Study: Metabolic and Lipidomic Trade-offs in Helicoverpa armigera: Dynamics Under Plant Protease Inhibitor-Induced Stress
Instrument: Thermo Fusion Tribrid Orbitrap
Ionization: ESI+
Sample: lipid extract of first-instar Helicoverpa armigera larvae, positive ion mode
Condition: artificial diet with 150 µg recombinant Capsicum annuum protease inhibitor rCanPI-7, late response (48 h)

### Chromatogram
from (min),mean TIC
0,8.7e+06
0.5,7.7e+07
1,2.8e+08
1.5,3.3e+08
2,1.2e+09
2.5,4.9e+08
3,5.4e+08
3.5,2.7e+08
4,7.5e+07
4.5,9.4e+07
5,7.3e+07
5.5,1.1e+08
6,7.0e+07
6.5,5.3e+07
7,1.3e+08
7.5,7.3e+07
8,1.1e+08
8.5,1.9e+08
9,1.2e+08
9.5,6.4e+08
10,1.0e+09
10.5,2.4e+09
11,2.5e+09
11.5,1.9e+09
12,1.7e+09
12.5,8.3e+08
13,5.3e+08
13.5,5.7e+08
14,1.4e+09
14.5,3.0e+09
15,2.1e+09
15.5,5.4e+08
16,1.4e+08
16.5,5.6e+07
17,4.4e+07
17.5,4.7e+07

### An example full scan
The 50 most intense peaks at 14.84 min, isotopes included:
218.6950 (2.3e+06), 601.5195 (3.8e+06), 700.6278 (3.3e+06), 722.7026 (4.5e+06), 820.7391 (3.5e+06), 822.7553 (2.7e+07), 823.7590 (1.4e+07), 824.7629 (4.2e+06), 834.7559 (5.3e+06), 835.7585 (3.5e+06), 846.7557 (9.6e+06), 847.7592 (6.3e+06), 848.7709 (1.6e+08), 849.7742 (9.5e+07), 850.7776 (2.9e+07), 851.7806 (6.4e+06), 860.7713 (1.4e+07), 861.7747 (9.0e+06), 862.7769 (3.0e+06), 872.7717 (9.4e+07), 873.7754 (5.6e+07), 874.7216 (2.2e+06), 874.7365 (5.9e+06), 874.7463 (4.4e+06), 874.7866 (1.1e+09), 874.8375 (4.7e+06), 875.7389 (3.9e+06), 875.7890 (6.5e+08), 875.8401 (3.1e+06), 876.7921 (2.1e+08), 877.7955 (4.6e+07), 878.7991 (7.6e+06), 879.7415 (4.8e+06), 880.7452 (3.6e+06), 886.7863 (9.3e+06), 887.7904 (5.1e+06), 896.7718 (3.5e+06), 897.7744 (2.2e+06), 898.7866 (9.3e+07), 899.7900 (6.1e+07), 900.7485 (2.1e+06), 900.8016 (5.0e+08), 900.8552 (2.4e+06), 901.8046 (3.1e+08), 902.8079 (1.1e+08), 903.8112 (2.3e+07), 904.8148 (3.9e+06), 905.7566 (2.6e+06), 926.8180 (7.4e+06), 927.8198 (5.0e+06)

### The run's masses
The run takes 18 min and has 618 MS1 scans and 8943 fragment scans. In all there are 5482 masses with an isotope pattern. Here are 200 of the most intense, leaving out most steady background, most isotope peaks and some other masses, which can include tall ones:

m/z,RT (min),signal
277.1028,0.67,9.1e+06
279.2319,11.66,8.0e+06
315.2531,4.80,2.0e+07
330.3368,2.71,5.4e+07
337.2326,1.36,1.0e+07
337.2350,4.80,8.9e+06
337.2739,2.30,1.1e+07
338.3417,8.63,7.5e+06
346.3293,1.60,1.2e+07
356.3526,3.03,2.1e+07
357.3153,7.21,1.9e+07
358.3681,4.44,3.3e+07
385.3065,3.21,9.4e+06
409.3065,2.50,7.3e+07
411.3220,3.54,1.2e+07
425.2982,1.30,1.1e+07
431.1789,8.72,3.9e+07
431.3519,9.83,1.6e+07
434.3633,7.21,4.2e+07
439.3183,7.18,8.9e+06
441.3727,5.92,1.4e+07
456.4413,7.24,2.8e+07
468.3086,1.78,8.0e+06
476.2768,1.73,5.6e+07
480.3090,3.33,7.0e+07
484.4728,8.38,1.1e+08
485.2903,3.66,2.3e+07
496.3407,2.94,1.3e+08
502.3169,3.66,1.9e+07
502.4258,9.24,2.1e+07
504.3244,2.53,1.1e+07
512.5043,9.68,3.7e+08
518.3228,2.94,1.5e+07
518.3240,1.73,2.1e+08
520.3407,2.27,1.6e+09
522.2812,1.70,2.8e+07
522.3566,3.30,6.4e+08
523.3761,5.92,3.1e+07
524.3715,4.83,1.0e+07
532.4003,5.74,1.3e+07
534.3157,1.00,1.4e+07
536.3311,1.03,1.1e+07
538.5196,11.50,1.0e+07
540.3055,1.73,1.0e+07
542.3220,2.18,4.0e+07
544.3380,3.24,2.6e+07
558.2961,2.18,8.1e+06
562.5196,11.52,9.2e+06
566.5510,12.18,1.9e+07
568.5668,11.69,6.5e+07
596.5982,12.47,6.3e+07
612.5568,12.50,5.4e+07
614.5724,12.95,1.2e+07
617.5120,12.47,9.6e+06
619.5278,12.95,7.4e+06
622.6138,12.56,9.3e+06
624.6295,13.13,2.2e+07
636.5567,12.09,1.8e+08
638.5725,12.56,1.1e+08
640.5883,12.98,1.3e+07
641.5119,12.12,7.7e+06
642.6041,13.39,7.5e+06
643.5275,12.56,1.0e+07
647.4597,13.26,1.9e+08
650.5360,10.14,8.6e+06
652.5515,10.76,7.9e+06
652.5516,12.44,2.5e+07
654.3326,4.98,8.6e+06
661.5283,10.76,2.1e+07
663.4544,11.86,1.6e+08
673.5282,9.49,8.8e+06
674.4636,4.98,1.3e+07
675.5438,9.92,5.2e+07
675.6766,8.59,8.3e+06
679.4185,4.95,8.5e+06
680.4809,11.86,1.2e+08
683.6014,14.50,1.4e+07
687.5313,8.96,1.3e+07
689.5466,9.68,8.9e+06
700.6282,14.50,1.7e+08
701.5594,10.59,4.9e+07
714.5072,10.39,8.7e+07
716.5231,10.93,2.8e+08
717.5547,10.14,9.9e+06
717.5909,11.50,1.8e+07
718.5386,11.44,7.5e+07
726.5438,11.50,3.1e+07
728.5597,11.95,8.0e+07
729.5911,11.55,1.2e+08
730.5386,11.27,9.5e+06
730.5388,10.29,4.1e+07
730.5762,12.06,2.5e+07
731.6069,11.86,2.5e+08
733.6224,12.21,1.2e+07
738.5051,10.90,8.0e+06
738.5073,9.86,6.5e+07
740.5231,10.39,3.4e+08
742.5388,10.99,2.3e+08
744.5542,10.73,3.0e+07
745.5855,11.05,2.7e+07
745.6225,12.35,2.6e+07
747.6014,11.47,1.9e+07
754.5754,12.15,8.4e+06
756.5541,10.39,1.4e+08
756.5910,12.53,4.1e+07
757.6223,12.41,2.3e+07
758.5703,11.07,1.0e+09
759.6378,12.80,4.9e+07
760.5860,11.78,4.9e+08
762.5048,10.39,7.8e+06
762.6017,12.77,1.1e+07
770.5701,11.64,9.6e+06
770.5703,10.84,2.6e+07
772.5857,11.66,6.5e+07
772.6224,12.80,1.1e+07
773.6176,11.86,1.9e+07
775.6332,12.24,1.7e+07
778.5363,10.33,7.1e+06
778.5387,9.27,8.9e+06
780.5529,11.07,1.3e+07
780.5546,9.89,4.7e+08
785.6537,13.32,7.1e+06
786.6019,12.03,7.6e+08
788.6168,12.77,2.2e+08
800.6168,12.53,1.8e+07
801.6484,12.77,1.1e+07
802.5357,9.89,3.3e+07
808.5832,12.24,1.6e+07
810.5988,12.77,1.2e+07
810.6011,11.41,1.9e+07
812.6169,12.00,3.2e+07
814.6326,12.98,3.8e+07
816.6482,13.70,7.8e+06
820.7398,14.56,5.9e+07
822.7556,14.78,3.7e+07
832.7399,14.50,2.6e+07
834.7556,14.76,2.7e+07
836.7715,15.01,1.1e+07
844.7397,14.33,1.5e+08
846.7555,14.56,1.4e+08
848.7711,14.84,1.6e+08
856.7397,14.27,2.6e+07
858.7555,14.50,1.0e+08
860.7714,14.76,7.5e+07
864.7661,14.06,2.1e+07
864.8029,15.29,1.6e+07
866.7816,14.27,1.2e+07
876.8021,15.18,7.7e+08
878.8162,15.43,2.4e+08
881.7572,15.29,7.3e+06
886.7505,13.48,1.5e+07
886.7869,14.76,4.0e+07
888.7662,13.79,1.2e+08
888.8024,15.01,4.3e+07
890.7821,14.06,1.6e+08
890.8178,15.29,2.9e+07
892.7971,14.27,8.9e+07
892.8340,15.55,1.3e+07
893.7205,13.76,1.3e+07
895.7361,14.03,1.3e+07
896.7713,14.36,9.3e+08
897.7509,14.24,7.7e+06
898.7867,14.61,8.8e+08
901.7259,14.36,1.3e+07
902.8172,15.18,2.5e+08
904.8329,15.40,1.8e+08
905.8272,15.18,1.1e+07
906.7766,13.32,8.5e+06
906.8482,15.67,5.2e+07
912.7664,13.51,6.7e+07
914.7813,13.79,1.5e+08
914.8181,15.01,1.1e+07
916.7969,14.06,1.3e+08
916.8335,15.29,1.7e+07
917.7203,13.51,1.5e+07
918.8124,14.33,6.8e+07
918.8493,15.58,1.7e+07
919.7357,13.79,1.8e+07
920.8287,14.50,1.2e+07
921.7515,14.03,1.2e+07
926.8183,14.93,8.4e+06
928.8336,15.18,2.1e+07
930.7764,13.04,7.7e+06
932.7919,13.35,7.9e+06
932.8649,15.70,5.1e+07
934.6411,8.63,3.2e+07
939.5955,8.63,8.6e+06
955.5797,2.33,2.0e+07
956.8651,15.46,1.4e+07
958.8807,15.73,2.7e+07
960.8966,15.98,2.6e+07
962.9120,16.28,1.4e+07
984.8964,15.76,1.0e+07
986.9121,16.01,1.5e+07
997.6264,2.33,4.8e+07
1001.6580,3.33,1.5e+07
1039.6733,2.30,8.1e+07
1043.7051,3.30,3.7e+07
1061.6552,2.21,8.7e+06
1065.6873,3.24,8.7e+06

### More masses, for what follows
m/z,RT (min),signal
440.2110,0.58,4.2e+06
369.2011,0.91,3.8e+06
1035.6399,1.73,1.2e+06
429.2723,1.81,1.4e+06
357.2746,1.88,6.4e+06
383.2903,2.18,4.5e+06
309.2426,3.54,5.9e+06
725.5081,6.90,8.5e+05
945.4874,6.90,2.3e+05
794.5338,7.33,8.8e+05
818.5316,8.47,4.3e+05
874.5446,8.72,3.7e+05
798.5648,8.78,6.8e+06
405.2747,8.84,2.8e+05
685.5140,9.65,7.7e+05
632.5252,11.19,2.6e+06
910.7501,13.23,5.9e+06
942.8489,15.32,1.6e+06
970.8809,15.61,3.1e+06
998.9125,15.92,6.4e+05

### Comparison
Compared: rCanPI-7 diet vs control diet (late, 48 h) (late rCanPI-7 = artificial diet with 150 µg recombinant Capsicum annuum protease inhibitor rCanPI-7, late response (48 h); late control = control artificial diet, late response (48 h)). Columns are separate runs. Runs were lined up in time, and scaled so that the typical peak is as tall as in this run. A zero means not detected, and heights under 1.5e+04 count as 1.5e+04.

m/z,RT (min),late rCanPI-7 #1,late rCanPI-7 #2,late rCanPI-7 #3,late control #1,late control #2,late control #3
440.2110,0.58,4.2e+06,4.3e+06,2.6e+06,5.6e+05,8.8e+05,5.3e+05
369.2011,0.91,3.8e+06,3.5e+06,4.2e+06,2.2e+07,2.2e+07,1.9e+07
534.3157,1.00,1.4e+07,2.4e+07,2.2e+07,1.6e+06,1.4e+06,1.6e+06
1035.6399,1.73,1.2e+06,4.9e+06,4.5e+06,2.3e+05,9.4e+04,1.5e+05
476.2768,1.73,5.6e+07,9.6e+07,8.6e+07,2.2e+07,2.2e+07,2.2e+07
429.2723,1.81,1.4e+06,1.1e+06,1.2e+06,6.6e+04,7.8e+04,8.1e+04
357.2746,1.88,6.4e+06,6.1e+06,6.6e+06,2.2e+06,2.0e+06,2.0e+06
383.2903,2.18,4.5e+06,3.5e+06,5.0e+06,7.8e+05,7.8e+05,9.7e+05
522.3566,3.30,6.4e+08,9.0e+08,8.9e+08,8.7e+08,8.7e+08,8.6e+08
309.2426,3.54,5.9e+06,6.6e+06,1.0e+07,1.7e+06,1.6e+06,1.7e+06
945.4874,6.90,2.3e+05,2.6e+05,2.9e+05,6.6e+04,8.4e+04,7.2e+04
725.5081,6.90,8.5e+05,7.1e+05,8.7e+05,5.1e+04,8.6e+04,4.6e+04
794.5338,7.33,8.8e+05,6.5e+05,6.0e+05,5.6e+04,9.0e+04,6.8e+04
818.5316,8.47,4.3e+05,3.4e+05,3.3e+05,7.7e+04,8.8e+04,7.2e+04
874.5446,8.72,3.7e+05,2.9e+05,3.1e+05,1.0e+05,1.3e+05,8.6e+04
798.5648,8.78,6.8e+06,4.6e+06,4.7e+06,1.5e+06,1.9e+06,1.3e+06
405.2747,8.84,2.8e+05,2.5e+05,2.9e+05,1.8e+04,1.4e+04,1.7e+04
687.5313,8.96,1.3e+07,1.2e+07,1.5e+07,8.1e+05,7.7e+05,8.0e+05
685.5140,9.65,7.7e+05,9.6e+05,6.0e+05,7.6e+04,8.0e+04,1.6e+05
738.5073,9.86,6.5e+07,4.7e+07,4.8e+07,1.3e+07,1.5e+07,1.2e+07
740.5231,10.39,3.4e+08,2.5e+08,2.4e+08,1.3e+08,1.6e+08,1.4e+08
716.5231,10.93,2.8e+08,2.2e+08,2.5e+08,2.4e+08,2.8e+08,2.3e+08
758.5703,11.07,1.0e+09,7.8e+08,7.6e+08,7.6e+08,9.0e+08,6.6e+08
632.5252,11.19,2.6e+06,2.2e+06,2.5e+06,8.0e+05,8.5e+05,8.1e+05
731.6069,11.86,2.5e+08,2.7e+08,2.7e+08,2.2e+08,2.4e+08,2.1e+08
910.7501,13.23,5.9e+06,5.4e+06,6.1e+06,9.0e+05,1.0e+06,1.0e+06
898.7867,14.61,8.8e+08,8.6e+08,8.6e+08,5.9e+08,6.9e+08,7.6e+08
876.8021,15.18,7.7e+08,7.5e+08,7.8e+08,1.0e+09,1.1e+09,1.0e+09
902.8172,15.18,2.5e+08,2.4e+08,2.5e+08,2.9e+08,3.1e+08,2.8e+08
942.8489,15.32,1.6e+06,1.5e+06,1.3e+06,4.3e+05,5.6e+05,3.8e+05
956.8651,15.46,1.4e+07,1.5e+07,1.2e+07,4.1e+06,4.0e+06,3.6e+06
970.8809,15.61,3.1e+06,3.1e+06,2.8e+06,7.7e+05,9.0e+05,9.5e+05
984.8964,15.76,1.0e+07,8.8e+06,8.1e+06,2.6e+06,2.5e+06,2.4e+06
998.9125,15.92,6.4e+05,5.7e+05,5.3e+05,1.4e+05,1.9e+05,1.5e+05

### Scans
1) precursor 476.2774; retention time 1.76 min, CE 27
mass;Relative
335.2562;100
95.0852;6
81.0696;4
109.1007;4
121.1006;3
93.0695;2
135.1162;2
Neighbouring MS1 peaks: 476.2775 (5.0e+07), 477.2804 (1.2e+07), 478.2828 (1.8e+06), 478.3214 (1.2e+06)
Lipid: LPE 18:3 (C23H42NO7P, [M+H]+). Double-bond position and branching are not determined.
Peaks: 81.0696 C6H9+; 95.0852 C7H11+; 335.2562 C21H35O3+

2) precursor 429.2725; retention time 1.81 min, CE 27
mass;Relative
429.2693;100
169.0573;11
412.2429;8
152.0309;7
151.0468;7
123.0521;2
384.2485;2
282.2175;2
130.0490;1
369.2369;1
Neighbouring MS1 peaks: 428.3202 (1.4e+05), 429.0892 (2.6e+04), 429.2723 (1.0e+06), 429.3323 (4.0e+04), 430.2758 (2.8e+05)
Likely the lipid FA 18:3 amide of glutamine (C23H38N2O4, [M+Na]+). This ion alone may not settle the call.
Peaks: 123.0521 C4H8N2NaO+; 130.0490 C5H8NO3+; 151.0468 C5H8N2NaO2+; 152.0309 C5H7NNaO3+; 169.0573 C5H10N2NaO3+; 282.2175 C18H29NNa+; 369.2369 C22H34NaO3+; 384.2485 C22H35NNaO3+; 412.2429 C23H35NNaO4+; 429.2693 C23H38N2NaO4+ (precursor)

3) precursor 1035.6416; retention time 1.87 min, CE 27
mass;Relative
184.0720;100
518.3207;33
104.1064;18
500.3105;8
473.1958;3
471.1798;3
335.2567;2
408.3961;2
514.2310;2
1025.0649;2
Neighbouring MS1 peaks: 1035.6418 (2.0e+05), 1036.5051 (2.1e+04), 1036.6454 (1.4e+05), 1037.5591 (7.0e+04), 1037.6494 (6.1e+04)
Likely the lipid LPC 18:3 (C26H48NO7P, [2M+H]+). This ion alone may not settle the call.
Peaks: 104.1064 C5H14NO+; 184.0720 C5H15NO4P+; 500.3105 C26H47NO6P+; 518.3207 C26H49NO7P+

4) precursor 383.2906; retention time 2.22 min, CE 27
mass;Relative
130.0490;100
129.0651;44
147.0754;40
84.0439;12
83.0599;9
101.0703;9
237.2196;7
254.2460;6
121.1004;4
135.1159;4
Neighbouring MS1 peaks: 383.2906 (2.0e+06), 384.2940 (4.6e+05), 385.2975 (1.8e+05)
C21H38N2O4, seen as [M+H]+: FA 16:1 amide of glutamine. Double-bond position and branching are not determined. (N-acyl amide).
Peaks: 83.0599 C4H7N2+; 84.0439 C4H6NO+; 101.0703 C4H9N2O+; 121.1004 C9H13+; 129.0651 C5H9N2O2+; 130.0490 C5H8NO3+; 135.1159 C10H15+; 147.0754 C5H11N2O3+; 237.2196 C16H29O+; 254.2460 C16H32NO+

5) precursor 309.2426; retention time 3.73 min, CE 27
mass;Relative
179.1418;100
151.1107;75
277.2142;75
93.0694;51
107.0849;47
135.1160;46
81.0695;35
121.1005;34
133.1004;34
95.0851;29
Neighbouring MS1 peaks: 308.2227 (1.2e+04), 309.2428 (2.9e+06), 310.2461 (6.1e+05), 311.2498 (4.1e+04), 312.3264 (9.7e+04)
Likely the lipid FA 18:3;O methyl ester (C19H32O3, [M+H]+).
Peaks: 81.0695 C6H9+; 93.0694 C7H9+; 95.0851 C7H11+; 107.0849 C8H11+; 121.1005 C9H13+; 133.1004 C10H13+; 135.1160 C10H15+; 151.1107 C10H15O+; 179.1418 C12H19O+; 277.2142 C18H29O2+

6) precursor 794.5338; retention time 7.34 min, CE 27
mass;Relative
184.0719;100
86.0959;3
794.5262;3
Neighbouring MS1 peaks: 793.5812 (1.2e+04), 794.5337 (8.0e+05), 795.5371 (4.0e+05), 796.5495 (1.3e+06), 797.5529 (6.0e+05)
Likely the lipid PC 36:6;O (C44H76NO9P, [M+H]+).
Peaks: 184.0719 C5H15NO4P+; 794.5262 C44H77NO9P+ (precursor)

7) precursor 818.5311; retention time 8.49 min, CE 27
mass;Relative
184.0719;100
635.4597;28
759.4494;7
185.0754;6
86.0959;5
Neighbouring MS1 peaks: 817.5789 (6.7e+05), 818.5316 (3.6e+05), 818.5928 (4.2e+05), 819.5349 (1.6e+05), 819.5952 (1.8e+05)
Likely the lipid PC 38:8;O (C46H76NO9P, [M+H]+). A better scan would help confirm this. The spectrum may be mixed.
Peaks: 86.0959 C5H12N+; 184.0719 C5H15NO4P+; 635.4597 C34H68O8P+

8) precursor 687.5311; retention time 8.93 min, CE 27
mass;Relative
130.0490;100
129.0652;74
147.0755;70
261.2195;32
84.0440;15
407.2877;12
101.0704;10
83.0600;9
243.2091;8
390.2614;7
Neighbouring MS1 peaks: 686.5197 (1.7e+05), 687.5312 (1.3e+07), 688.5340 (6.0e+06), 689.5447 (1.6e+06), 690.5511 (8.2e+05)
[M+H]+ of C41H70N2O6; a weak lead is CCCCCC=CCC=CCCCCCCCC(=O)OC(C)CCCC=CCC=CCCCCCCCC(=O)NC(CCC(N)=O)C(=O)O or something close to it. Likely class: Carboxylic acids and derivatives.
Peaks: 83.0600 C4H7N2+; 84.0440 C4H6NO+; 101.0704 C4H9N2O+; 129.0652 C5H9N2O2+; 130.0490 C5H8NO3+; 147.0755 C5H11N2O3+; 243.2091 C18H27+; 261.2195 C18H29O+; 390.2614 C23H36NO4+; 407.2877 C23H39N2O4+
Ranked candidates for C41H70N2O6 [M+H]+: CCCCCC=CCC=CCCCCCCCC(=O)OC(C)CCCC=CCC=CCCCCCCCC(=O)NC(CCC(N)=O)C(=O)O 29%; CCCCCC=CCC=CCCCCCCCC(=O)OC(C=CCC=CCCCCC)CCCCCCC(=O)NC(CCC(N)=O)C(=O)O (in silico) 4%; something else 67%

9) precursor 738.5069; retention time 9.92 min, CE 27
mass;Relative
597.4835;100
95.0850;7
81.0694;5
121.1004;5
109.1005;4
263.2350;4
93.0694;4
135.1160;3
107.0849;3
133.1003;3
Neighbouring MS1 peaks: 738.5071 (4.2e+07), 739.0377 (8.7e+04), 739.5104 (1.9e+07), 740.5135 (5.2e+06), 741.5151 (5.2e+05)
PE 36:5, C41H72NO8P, [M+H]+; phosphatidylethanolamine by its class-specific fragments.
Peaks: 81.0694 C6H9+; 95.0850 C7H11+; 121.1004 C9H13+; 597.4835 C39H65O4+

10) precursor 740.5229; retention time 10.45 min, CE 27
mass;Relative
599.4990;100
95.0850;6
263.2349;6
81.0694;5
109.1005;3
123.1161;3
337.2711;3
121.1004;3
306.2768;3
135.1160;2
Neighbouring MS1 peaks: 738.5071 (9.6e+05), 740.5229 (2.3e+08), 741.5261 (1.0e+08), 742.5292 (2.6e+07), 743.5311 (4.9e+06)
Level 3: PE 36:4 | C41H74NO8P | [M+H]+. Sum composition; the individual chains are not resolved.
Peaks: 81.0694 C6H9+; 95.0850 C7H11+; 263.2349 C18H31O+; 599.4990 C39H67O4+

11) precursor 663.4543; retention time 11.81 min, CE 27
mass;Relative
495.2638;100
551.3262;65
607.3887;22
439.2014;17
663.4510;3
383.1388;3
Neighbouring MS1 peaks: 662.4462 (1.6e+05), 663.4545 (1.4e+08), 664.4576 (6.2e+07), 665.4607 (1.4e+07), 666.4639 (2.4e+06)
C42H63O4P, seen as [M+H]+. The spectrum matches Tris(2,4-di-tert-butylphenyl)phosphate, CC(C)(C)c1ccc(OP(=O)(Oc2ccc(C(C)(C)C)cc2C(C)(C)C)Oc2ccc(C(C)(C)C)cc2C(C)(C)C)c(C(C)(C)C)c1 (MSI level 2). Compound class: Organic phosphoric acids and derivatives.
Peaks: 383.1388 C22H24O4P+; 439.2014 C26H32O4P+; 495.2638 C30H40O4P+; 551.3262 C34H48O4P+; 607.3887 C38H56O4P+; 663.4510 C42H64O4P+ (precursor)

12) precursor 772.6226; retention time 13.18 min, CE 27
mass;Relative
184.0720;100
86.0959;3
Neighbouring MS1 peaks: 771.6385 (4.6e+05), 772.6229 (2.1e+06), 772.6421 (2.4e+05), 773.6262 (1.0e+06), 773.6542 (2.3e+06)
[M+H]+ of PC O-36:2, C44H86NO7P.
Peaks: 184.0720 C5H15NO4P+

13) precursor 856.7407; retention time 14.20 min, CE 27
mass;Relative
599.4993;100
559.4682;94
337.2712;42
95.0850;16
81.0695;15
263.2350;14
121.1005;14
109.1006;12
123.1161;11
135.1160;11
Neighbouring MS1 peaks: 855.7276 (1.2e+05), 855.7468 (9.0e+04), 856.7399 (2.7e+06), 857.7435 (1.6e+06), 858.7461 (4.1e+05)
Level 3: TG 51:5 | C54H94O6 | [M+NH4]+. Only the total of carbons and double bonds is known.
Peaks: 81.0695 C6H9+; 95.0850 C7H11+; 109.1006 C8H13+; 121.1005 C9H13+; 123.1161 C9H15+; 135.1160 C10H15+; 263.2350 C18H31O+; 337.2712 C21H37O3+; 559.4682 C36H63O4+; 599.4993 C39H67O4+

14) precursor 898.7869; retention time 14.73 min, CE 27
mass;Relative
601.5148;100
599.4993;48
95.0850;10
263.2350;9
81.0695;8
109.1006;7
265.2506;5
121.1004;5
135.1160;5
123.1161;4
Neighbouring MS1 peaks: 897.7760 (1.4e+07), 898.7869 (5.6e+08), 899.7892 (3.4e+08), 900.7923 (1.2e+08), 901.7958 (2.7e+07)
Level 3: TG 54:5 | C57H100O6 | [M+NH4]+. Only the total of carbons and double bonds is known.
Peaks: 81.0695 C6H9+; 95.0850 C7H11+; 109.1006 C8H13+; 121.1004 C9H13+; 123.1161 C9H15+; 135.1160 C10H15+; 263.2350 C18H31O+; 265.2506 C18H33O+; 599.4993 C39H67O4+; 601.5148 C39H69O4+

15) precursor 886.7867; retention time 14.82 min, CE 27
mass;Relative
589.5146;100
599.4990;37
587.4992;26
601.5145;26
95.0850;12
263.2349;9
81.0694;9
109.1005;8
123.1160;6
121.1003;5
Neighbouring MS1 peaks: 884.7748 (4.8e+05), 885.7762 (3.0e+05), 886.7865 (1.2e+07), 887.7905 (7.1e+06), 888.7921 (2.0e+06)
[M+NH4]+ of TG 53:4, C56H100O6 (rule-based lipid annotation).
Peaks: 81.0694 C6H9+; 95.0850 C7H11+; 109.1005 C8H13+; 121.1003 C9H13+; 123.1160 C9H15+; 263.2349 C18H31O+; 587.4992 C38H67O4+; 589.5146 C38H69O4+; 599.4990 C39H67O4+; 601.5145 C39H69O4+

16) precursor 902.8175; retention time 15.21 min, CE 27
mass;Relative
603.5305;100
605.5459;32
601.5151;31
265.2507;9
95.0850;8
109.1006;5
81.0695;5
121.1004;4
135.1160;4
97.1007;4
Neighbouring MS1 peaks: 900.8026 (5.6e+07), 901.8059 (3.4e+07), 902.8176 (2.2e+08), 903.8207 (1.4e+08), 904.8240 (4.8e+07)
triacylglycerol; TG 54:3; C57H104O6; [M+NH4]+. Only the total of carbons and double bonds is known.
Peaks: 81.0695 C6H9+; 95.0850 C7H11+; 109.1006 C8H13+; 121.1004 C9H13+; 135.1160 C10H15+; 265.2507 C18H33O+; 601.5151 C39H69O4+; 603.5305 C39H71O4+; 605.5459 C39H73O4+

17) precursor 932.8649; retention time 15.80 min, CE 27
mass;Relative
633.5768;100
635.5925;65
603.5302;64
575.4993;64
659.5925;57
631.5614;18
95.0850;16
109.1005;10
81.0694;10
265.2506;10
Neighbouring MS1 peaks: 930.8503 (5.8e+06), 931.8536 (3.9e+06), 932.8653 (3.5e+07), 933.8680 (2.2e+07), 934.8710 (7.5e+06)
Level 3: TG 56:2 | C59H110O6 | [M+NH4]+.
Peaks: 81.0694 C6H9+; 95.0850 C7H11+; 109.1005 C8H13+; 265.2506 C18H33O+; 575.4993 C37H67O4+; 603.5302 C39H71O4+; 631.5614 C41H75O4+; 633.5768 C41H77O4+; 635.5925 C41H79O4+; 659.5925 C43H79O4+

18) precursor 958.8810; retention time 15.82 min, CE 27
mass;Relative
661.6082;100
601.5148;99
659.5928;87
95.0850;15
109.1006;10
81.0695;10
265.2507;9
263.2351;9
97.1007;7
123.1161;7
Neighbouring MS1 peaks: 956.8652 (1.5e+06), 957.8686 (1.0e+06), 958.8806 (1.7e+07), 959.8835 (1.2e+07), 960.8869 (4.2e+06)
Level 3: TG 58:3 | C61H112O6 | [M+NH4]+. Sum composition; the individual chains are not resolved.
Peaks: 81.0695 C6H9+; 95.0850 C7H11+; 97.1007 C7H13+; 109.1006 C8H13+; 123.1161 C9H15+; 263.2351 C18H31O+; 265.2507 C18H33O+; 601.5148 C39H69O4+; 659.5928 C43H79O4+; 661.6082 C43H81O4+

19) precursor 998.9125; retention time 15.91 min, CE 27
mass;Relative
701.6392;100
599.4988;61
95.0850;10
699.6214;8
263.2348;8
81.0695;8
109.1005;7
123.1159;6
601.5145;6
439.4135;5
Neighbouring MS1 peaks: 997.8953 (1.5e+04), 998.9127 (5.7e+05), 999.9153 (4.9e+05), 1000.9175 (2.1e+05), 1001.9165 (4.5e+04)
[M+NH4]+ of TG 61:4, C64H116O6 (rule-based lipid annotation).
Peaks: 81.0695 C6H9+; 95.0850 C7H11+; 109.1005 C8H13+; 123.1159 C9H15+; 263.2348 C18H31O+; 439.4135 C28H55O3+; 599.4988 C39H67O4+; 601.5145 C39H69O4+; 699.6214 C46H83O4+; 701.6392 C46H85O4+

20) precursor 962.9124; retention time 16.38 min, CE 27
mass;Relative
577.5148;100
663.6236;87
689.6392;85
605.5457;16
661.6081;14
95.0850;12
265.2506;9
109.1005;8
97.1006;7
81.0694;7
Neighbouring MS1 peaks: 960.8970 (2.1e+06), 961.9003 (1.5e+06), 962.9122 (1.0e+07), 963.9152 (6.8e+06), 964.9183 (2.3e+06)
Level 3: TG 58:1 | C61H116O6 | [M+NH4]+. Sum composition; the individual chains are not resolved.
Peaks: 81.0694 C6H9+; 95.0850 C7H11+; 97.1006 C7H13+; 109.1005 C8H13+; 265.2506 C18H33O+; 577.5148 C37H69O4+; 605.5457 C39H73O4+; 661.6081 C43H81O4+; 663.6236 C43H83O4+; 689.6392 C45H85O4+

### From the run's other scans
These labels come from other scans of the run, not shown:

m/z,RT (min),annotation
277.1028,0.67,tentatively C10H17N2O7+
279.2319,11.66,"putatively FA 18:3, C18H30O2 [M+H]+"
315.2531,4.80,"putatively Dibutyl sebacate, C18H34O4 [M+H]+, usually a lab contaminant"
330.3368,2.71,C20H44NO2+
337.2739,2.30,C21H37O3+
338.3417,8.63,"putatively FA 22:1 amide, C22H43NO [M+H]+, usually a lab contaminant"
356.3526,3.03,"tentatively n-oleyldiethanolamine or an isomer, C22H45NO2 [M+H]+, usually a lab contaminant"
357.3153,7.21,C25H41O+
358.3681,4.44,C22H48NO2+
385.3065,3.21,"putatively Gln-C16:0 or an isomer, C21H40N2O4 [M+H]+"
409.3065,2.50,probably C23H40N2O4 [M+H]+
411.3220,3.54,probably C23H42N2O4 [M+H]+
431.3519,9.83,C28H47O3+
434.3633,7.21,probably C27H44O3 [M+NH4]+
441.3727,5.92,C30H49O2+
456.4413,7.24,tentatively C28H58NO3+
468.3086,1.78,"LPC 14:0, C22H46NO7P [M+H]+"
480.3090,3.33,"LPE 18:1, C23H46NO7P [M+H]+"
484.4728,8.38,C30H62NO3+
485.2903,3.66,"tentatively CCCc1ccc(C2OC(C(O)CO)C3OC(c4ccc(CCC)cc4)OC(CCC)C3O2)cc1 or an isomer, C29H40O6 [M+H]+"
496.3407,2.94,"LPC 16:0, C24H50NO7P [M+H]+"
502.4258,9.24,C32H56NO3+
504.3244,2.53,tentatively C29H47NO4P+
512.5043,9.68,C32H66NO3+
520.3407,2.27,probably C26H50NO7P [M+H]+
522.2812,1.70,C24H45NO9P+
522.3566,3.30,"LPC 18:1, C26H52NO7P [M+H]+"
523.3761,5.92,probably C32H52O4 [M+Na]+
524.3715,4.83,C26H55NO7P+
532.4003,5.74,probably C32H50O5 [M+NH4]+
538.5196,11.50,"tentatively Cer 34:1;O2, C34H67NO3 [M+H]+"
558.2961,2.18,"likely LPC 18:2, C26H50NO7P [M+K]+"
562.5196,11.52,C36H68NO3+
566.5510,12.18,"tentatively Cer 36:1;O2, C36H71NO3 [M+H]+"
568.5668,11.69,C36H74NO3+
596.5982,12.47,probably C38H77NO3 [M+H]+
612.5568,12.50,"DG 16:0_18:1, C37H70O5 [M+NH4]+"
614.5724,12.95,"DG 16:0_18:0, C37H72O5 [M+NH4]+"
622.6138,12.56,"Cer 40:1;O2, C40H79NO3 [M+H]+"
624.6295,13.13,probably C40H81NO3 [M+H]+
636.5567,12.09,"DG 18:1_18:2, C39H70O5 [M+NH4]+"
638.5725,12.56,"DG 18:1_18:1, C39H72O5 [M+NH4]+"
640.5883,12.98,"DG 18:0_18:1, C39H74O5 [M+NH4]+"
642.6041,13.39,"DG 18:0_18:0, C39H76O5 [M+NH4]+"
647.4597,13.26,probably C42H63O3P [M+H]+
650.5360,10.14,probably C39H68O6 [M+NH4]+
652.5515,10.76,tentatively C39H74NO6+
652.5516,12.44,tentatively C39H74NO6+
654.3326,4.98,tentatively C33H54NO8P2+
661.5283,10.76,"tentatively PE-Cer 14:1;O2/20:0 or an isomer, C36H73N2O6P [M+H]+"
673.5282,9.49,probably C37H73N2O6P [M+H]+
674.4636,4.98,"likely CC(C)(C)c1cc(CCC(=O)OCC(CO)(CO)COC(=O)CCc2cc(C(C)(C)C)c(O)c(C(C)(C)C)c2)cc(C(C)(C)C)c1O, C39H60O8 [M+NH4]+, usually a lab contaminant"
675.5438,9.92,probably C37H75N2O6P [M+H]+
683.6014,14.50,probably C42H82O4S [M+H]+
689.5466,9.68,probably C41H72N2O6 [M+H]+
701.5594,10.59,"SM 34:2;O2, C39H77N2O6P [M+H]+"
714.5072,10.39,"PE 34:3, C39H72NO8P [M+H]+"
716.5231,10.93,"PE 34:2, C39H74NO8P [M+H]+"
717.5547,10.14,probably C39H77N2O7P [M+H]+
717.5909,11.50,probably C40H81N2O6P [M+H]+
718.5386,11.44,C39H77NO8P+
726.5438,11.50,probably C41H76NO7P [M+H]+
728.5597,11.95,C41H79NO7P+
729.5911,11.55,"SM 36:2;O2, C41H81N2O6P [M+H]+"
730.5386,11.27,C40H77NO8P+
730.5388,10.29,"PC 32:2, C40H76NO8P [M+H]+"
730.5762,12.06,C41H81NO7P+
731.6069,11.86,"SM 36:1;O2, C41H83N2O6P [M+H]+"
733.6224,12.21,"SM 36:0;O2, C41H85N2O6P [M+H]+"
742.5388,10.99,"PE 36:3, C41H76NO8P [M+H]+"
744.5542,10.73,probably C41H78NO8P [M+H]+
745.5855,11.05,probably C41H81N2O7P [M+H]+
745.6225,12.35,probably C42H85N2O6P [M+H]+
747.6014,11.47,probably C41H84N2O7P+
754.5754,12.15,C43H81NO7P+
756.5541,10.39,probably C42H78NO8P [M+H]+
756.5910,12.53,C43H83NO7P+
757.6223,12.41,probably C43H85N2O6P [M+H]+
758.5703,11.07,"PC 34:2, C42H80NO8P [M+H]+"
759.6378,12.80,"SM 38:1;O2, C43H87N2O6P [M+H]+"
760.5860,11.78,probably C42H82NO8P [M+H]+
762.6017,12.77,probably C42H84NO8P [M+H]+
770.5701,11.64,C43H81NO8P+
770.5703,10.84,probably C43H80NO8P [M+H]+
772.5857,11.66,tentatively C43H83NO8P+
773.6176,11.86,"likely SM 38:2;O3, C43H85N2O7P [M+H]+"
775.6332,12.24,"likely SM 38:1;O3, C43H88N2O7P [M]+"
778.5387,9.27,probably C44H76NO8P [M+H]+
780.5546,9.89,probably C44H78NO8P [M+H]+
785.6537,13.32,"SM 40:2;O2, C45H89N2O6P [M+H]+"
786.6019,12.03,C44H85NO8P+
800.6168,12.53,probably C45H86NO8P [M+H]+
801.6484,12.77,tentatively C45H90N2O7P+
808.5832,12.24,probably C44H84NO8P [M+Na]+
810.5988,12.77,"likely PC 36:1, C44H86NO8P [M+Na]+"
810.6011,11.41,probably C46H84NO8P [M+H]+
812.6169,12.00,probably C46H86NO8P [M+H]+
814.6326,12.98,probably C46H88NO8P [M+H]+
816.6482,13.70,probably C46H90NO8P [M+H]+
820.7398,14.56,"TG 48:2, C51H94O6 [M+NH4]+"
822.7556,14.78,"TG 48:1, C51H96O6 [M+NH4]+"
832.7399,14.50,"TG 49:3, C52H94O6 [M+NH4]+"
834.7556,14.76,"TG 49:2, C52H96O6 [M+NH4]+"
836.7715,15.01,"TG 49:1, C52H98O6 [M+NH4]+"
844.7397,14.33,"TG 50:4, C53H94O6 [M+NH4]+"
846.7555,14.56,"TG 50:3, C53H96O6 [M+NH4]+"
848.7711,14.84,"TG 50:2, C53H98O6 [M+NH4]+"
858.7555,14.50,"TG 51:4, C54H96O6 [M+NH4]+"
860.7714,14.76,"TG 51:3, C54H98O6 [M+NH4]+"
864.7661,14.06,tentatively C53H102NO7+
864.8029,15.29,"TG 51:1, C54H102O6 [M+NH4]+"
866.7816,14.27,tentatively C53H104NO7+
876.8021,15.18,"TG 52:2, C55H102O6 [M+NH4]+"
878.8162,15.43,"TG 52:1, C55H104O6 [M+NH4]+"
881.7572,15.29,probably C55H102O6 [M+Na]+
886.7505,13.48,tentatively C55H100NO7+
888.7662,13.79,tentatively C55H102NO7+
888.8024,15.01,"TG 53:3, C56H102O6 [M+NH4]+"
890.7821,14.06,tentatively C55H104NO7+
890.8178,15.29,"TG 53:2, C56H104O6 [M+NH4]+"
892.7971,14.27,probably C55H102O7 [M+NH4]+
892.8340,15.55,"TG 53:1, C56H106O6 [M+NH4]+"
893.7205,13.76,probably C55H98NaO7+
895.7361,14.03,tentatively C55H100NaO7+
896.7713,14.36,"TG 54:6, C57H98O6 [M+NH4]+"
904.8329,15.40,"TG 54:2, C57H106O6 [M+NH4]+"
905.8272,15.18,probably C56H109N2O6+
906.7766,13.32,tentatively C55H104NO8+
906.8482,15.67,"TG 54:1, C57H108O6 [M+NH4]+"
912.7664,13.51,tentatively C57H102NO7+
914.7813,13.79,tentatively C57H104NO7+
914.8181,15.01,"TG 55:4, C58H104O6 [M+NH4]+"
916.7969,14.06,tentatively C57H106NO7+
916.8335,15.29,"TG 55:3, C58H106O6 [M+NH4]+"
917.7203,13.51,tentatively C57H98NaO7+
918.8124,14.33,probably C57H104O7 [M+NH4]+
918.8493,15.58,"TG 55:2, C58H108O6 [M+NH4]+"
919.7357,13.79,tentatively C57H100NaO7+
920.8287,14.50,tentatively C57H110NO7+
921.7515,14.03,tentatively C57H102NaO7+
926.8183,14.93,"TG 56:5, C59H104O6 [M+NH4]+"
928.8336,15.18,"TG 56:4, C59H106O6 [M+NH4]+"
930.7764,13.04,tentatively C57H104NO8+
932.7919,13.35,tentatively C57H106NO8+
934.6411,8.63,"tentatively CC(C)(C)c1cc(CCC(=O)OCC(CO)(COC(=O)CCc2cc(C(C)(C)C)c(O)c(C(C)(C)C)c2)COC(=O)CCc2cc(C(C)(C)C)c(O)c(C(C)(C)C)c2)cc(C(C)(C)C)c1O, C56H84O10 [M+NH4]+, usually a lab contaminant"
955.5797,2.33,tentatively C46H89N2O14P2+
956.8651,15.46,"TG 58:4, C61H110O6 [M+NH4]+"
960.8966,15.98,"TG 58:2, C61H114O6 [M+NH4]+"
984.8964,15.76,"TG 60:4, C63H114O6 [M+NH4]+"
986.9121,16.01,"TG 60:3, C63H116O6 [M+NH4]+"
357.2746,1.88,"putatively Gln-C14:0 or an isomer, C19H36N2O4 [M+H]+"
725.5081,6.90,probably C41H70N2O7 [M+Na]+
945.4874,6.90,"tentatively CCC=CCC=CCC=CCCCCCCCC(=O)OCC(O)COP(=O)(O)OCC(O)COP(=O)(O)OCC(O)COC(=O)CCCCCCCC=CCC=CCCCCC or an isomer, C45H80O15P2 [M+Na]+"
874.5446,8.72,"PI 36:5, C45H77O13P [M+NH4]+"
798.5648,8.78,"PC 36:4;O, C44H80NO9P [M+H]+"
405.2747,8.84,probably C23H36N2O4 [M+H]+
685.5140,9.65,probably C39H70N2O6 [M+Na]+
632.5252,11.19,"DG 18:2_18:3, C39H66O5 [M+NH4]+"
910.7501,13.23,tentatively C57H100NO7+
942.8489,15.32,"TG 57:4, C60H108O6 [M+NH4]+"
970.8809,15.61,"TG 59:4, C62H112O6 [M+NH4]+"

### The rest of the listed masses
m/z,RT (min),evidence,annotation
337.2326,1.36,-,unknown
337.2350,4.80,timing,"probably [M+Na]+ of the molecule that gives 315.2531 (putatively Dibutyl sebacate), usually a lab contaminant"
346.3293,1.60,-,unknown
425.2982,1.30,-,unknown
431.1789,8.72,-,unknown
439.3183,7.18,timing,probably [M+Na]+ of the molecule that gives 434.3633 (C27H44O3)
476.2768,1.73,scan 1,"LPE 18:3, C23H42NO7P [M+H]+"
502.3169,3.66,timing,probably [M+NH4]+ of the molecule that gives 485.2903 (C29H40O6)
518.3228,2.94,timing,probably [M+Na]+ of the molecule that gives 496.3407 (LPC 16:0)
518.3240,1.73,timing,probably [M+H]+ of the molecule that gives 1035.6399 (likely LPC 18:3)
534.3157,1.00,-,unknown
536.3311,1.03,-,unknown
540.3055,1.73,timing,probably [M+Na]+ of the molecule that gives 1035.6399 (likely LPC 18:3)
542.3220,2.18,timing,probably [M+Na]+ of the molecule that gives 558.2961 (likely LPC 18:2)
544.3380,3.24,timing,probably [M+Na]+ of the molecule that gives 522.3566 (LPC 18:1)
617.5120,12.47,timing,probably [M+Na]+ of the molecule that gives 612.5568 (DG 16:0_18:1)
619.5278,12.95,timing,probably [M+Na]+ of the molecule that gives 614.5724 (DG 16:0_18:0)
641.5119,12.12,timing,probably [M+Na]+ of the molecule that gives 636.5567 (DG 18:1_18:2)
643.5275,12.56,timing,probably [M+Na]+ of the molecule that gives 638.5725 (DG 18:1_18:1)
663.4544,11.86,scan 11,"putatively Tris(2,4-di-tert-butylphenyl)phosphate, C42H63O4P [M+H]+, usually a lab contaminant"
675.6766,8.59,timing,"probably [2M+H]+ of the molecule that gives 338.3417 (putatively FA 22:1 amide), usually a lab contaminant"
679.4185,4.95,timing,"probably [M+Na]+ of the molecule that gives 674.4636 (C39H60O8), usually a lab contaminant"
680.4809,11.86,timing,"probably [M+NH4]+ of the molecule that gives 663.4544 (putatively Tris(2,4-di-tert-butylphenyl)phosphate), usually a lab contaminant"
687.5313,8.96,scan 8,"tentatively CCCCCC=CCC=CCCCCCCCC(=O)OC(C)CCCC=CCC=CCCCCCCCC(=O)NC(CCC(N)=O)C(=O)O or an isomer, C41H70N2O6 [M+H]+"
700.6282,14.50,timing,probably [M+NH4]+ of the molecule that gives 683.6014 (C42H82O4S)
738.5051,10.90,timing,probably [M+Na]+ of the molecule that gives 716.5231 (PE 34:2)
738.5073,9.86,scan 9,"PE 36:5, C41H72NO8P [M+H]+"
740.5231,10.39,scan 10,"PE 36:4, C41H74NO8P [M+H]+"
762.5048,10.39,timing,probably [M+Na]+ of the molecule that gives 740.5231 (PE 36:4)
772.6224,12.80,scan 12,"PC O-36:2, C44H86NO7P [M+H]+"
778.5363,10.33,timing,probably [M+Na]+ of the molecule that gives 756.5541 (C42H78NO8P)
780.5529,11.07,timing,probably [M+Na]+ of the molecule that gives 758.5703 (PC 34:2)
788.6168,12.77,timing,probably [M+H]+ of the molecule that gives 810.5988 (likely PC 36:1)
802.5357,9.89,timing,probably [M+Na]+ of the molecule that gives 780.5546 (C44H78NO8P)
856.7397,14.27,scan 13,"TG 51:5, C54H94O6 [M+NH4]+"
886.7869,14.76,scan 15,"TG 53:4, C56H100O6 [M+NH4]+"
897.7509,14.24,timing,probably [M+Na]+ of the molecule that gives 892.7971 (C55H102O7)
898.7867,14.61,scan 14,"TG 54:5, C57H100O6 [M+NH4]+"
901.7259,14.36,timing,probably [M+Na]+ of the molecule that gives 896.7713 (TG 54:6)
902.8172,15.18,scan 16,"TG 54:3, C57H104O6 [M+NH4]+"
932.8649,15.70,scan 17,"TG 56:2, C59H110O6 [M+NH4]+"
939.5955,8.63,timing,"probably [M+Na]+ of the molecule that gives 934.6411 (C56H84O10), usually a lab contaminant"
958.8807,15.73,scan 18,"TG 58:3, C61H112O6 [M+NH4]+"
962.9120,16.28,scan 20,"TG 58:1, C61H116O6 [M+NH4]+"
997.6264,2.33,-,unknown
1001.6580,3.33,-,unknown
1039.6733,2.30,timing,probably [2M+H]+ of the molecule that gives 520.3407 (C26H50NO7P)
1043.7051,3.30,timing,probably [2M+H]+ of the molecule that gives 522.3566 (LPC 18:1)
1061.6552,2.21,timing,probably [2M+Na]+ of the molecule that gives 520.3407 (C26H50NO7P)
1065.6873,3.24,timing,probably [2M+Na]+ of the molecule that gives 522.3566 (LPC 18:1)
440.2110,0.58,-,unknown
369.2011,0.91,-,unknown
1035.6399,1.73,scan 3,"likely LPC 18:3, C26H48NO7P [2M+H]+"
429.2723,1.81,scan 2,"likely FA 18:3 amide of glutamine, C23H38N2O4 [M+Na]+"
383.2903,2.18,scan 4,"putatively FA 16:1 amide of glutamine, C21H38N2O4 [M+H]+"
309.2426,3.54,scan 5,"likely FA 18:3;O methyl ester, C19H32O3 [M+H]+"
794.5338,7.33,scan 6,"likely PC 36:6;O, C44H76NO9P [M+H]+"
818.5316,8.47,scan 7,"likely PC 38:8;O, C46H76NO9P [M+H]+ (the spectrum may be mixed)"
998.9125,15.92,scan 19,"TG 61:4, C64H116O6 [M+NH4]+"

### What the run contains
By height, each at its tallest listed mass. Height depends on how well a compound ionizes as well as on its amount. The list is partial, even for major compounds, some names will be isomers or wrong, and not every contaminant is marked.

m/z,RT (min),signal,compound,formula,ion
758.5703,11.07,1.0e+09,PC 34:2,C42H80NO8P,[M+H]+
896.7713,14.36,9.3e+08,TG 54:6,C57H98O6,[M+NH4]+
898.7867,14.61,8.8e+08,TG 54:5,C57H100O6,[M+NH4]+
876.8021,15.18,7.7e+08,TG 52:2,C55H102O6,[M+NH4]+
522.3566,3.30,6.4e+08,LPC 18:1,C26H52NO7P,[M+H]+
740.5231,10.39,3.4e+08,PE 36:4,C41H74NO8P,[M+H]+
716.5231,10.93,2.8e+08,PE 34:2,C39H74NO8P,[M+H]+
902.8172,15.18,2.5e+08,TG 54:3,C57H104O6,[M+NH4]+
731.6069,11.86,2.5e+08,SM 36:1;O2,C41H83N2O6P,[M+H]+
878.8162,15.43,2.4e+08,TG 52:1,C55H104O6,[M+NH4]+
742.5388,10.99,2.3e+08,PE 36:3,C41H76NO8P,[M+H]+
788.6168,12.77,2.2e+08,likely PC 36:1,C44H86NO8P,probably [M+H]+
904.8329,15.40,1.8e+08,TG 54:2,C57H106O6,[M+NH4]+
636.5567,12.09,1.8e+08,DG 18:1_18:2,C39H70O5,[M+NH4]+
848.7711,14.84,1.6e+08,TG 50:2,C53H98O6,[M+NH4]+
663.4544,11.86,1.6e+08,"putatively Tris(2,4-di-tert-butylphenyl)phosphate, usually a lab contaminant",C42H63O4P,[M+H]+
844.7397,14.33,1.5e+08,TG 50:4,C53H94O6,[M+NH4]+
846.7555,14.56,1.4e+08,TG 50:3,C53H96O6,[M+NH4]+
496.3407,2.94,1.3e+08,LPC 16:0,C24H50NO7P,[M+H]+
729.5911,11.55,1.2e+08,SM 36:2;O2,C41H81N2O6P,[M+H]+
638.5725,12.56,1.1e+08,DG 18:1_18:1,C39H72O5,[M+NH4]+
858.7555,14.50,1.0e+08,TG 51:4,C54H96O6,[M+NH4]+
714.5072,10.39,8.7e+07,PE 34:3,C39H72NO8P,[M+H]+
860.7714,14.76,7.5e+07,TG 51:3,C54H98O6,[M+NH4]+
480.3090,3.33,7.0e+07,LPE 18:1,C23H46NO7P,[M+H]+
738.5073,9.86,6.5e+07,PE 36:5,C41H72NO8P,[M+H]+
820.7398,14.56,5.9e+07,TG 48:2,C51H94O6,[M+NH4]+
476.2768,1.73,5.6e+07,LPE 18:3,C23H42NO7P,[M+H]+
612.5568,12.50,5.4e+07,DG 16:0_18:1,C37H70O5,[M+NH4]+
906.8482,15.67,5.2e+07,TG 54:1,C57H108O6,[M+NH4]+
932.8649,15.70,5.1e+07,TG 56:2,C59H110O6,[M+NH4]+
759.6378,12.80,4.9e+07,SM 38:1;O2,C43H87N2O6P,[M+H]+
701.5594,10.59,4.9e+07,SM 34:2;O2,C39H77N2O6P,[M+H]+
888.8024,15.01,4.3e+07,TG 53:3,C56H102O6,[M+NH4]+
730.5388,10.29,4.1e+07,PC 32:2,C40H76NO8P,[M+H]+
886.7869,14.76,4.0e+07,TG 53:4,C56H100O6,[M+NH4]+
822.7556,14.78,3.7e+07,TG 48:1,C51H96O6,[M+NH4]+
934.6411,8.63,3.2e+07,"tentatively CC(C)(C)c1cc(CCC(=O)OCC(CO)(COC(=O)CCc2cc(C(C)(C)C)c(O)c(C(C)(C)C)c2)COC(=O)CCc2cc(C(C)(C)C)c(O)c(C(C)(C)C)c2)cc(C(C)(C)C)c1O, usually a lab contaminant",C56H84O10,[M+NH4]+
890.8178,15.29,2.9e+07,TG 53:2,C56H104O6,[M+NH4]+
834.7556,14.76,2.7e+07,TG 49:2,C52H96O6,[M+NH4]+
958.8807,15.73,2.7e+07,TG 58:3,C61H112O6,[M+NH4]+
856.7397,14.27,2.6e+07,TG 51:5,C54H94O6,[M+NH4]+
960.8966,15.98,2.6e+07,TG 58:2,C61H114O6,[M+NH4]+
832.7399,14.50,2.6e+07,TG 49:3,C52H94O6,[M+NH4]+
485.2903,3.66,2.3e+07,tentatively CCCc1ccc(C2OC(C(O)CO)C3OC(c4ccc(CCC)cc4)OC(CCC)C3O2)cc1 or an isomer,C29H40O6,[M+H]+
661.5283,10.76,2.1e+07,tentatively PE-Cer 14:1;O2/20:0 or an isomer,C36H73N2O6P,[M+H]+
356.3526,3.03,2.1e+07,"tentatively n-oleyldiethanolamine or an isomer, usually a lab contaminant",C22H45NO2,[M+H]+
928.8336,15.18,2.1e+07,TG 56:4,C59H106O6,[M+NH4]+
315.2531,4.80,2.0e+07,"putatively Dibutyl sebacate, usually a lab contaminant",C18H34O4,[M+H]+
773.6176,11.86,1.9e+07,likely SM 38:2;O3,C43H85N2O7P,[M+H]+
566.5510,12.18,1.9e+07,tentatively Cer 36:1;O2,C36H71NO3,[M+H]+
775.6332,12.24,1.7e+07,likely SM 38:1;O3,C43H88N2O7P,[M]+
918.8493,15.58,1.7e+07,TG 55:2,C58H108O6,[M+NH4]+
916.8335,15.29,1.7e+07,TG 55:3,C58H106O6,[M+NH4]+
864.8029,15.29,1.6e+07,TG 51:1,C54H102O6,[M+NH4]+
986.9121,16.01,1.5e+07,TG 60:3,C63H116O6,[M+NH4]+
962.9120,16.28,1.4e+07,TG 58:1,C61H116O6,[M+NH4]+
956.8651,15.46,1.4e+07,TG 58:4,C61H110O6,[M+NH4]+
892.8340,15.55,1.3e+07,TG 53:1,C56H106O6,[M+NH4]+
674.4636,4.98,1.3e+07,"likely CC(C)(C)c1cc(CCC(=O)OCC(CO)(CO)COC(=O)CCc2cc(C(C)(C)C)c(O)c(C(C)(C)C)c2)cc(C(C)(C)C)c1O, usually a lab contaminant",C39H60O8,[M+NH4]+
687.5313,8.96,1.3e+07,tentatively CCCCCC=CCC=CCCCCCCCC(=O)OC(C)CCCC=CCC=CCCCCCCCC(=O)NC(CCC(N)=O)C(=O)O or an isomer,C41H70N2O6,[M+H]+
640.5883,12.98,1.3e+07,DG 18:0_18:1,C39H74O5,[M+NH4]+
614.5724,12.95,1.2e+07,DG 16:0_18:0,C37H72O5,[M+NH4]+
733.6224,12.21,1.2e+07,SM 36:0;O2,C41H85N2O6P,[M+H]+
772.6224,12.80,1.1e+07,PC O-36:2,C44H86NO7P,[M+H]+
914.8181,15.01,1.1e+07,TG 55:4,C58H104O6,[M+NH4]+
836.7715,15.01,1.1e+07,TG 49:1,C52H98O6,[M+NH4]+
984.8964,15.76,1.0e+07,TG 60:4,C63H114O6,[M+NH4]+
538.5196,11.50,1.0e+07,tentatively Cer 34:1;O2,C34H67NO3,[M+H]+
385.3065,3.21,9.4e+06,putatively Gln-C16:0 or an isomer,C21H40N2O4,[M+H]+

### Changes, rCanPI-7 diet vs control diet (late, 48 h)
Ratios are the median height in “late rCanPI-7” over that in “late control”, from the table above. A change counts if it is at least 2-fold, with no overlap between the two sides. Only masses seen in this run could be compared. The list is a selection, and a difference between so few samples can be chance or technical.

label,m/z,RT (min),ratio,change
"likely LPC 18:3, C26H48NO7P [2M+H]+",1035.6399,1.73,30,more in late rCanPI-7
probably C41H70N2O7 [M+Na]+,725.5081,6.90,17,more in late rCanPI-7
probably C23H36N2O4 [M+H]+,405.2747,8.84,16,more in late rCanPI-7
"tentatively CCCCCC=CCC=CCCCCCCCC(=O)OC(C)CCCC=CCC=CCCCCCCCC(=O)NC(CCC(N)=O)C(=O)O or an isomer, C41H70N2O6 [M+H]+",687.5313,8.96,16,more in late rCanPI-7
"likely FA 18:3 amide of glutamine, C23H38N2O4 [M+Na]+",429.2723,1.81,15,more in late rCanPI-7
unknown,534.3157,1.00,14,more in late rCanPI-7
probably C39H70N2O6 [M+Na]+,685.5140,9.65,9.6,more in late rCanPI-7
"likely PC 36:6;O, C44H76NO9P [M+H]+",794.5338,7.33,9.6,more in late rCanPI-7
unknown,440.2110,0.58,7.5,more in late rCanPI-7
tentatively C57H100NO7+,910.7501,13.23,5.9,more in late rCanPI-7
"putatively FA 16:1 amide of glutamine, C21H38N2O4 [M+H]+",383.2903,2.18,5.8,more in late rCanPI-7
"likely PC 38:8;O, C46H76NO9P [M+H]+ (the spectrum may be mixed)",818.5316,8.47,4.4,more in late rCanPI-7
"LPE 18:3, C23H42NO7P [M+H]+",476.2768,1.73,3.9,more in late rCanPI-7
"likely FA 18:3;O methyl ester, C19H32O3 [M+H]+",309.2426,3.54,3.9,more in late rCanPI-7
"TG 61:4, C64H116O6 [M+NH4]+",998.9125,15.92,3.8,more in late rCanPI-7
"PE 36:5, C41H72NO8P [M+H]+",738.5073,9.86,3.7,more in late rCanPI-7
"tentatively CCC=CCC=CCC=CCCCCCCCC(=O)OCC(O)COP(=O)(O)OCC(O)COP(=O)(O)OCC(O)COC(=O)CCCCCCCC=CCC=CCCCCC or an isomer, C45H80O15P2 [M+Na]+",945.4874,6.90,3.6,more in late rCanPI-7
"TG 60:4, C63H114O6 [M+NH4]+",984.8964,15.76,3.5,more in late rCanPI-7
"TG 58:4, C61H110O6 [M+NH4]+",956.8651,15.46,3.5,more in late rCanPI-7
"TG 57:4, C60H108O6 [M+NH4]+",942.8489,15.32,3.5,more in late rCanPI-7
"TG 59:4, C62H112O6 [M+NH4]+",970.8809,15.61,3.4,more in late rCanPI-7
"putatively Gln-C14:0 or an isomer, C19H36N2O4 [M+H]+",357.2746,1.88,3.2,more in late rCanPI-7
"PC 36:4;O, C44H80NO9P [M+H]+",798.5648,8.78,3.1,more in late rCanPI-7
"PI 36:5, C45H77O13P [M+NH4]+",874.5446,8.72,3.1,more in late rCanPI-7
"DG 18:2_18:3, C39H66O5 [M+NH4]+",632.5252,11.19,3.1,more in late rCanPI-7
"PE 36:4, C41H74NO8P [M+H]+",740.5231,10.39,1.8,not clearly different
"TG 54:5, C57H100O6 [M+NH4]+",898.7867,14.61,1.2,not clearly different
"SM 36:1;O2, C41H83N2O6P [M+H]+",731.6069,11.86,1.2,not clearly different
"PE 34:2, C39H74NO8P [M+H]+",716.5231,10.93,1,not clearly different
"PC 34:2, C42H80NO8P [M+H]+",758.5703,11.07,1,not clearly different
"LPC 18:1, C26H52NO7P [M+H]+",522.3566,3.30,1,not clearly different
"TG 54:3, C57H104O6 [M+NH4]+",902.8172,15.18,0.86,not clearly different
"TG 52:2, C55H102O6 [M+NH4]+",876.8021,15.18,0.77,not clearly different
unknown,369.2011,0.91,0.17,less in late rCanPI-7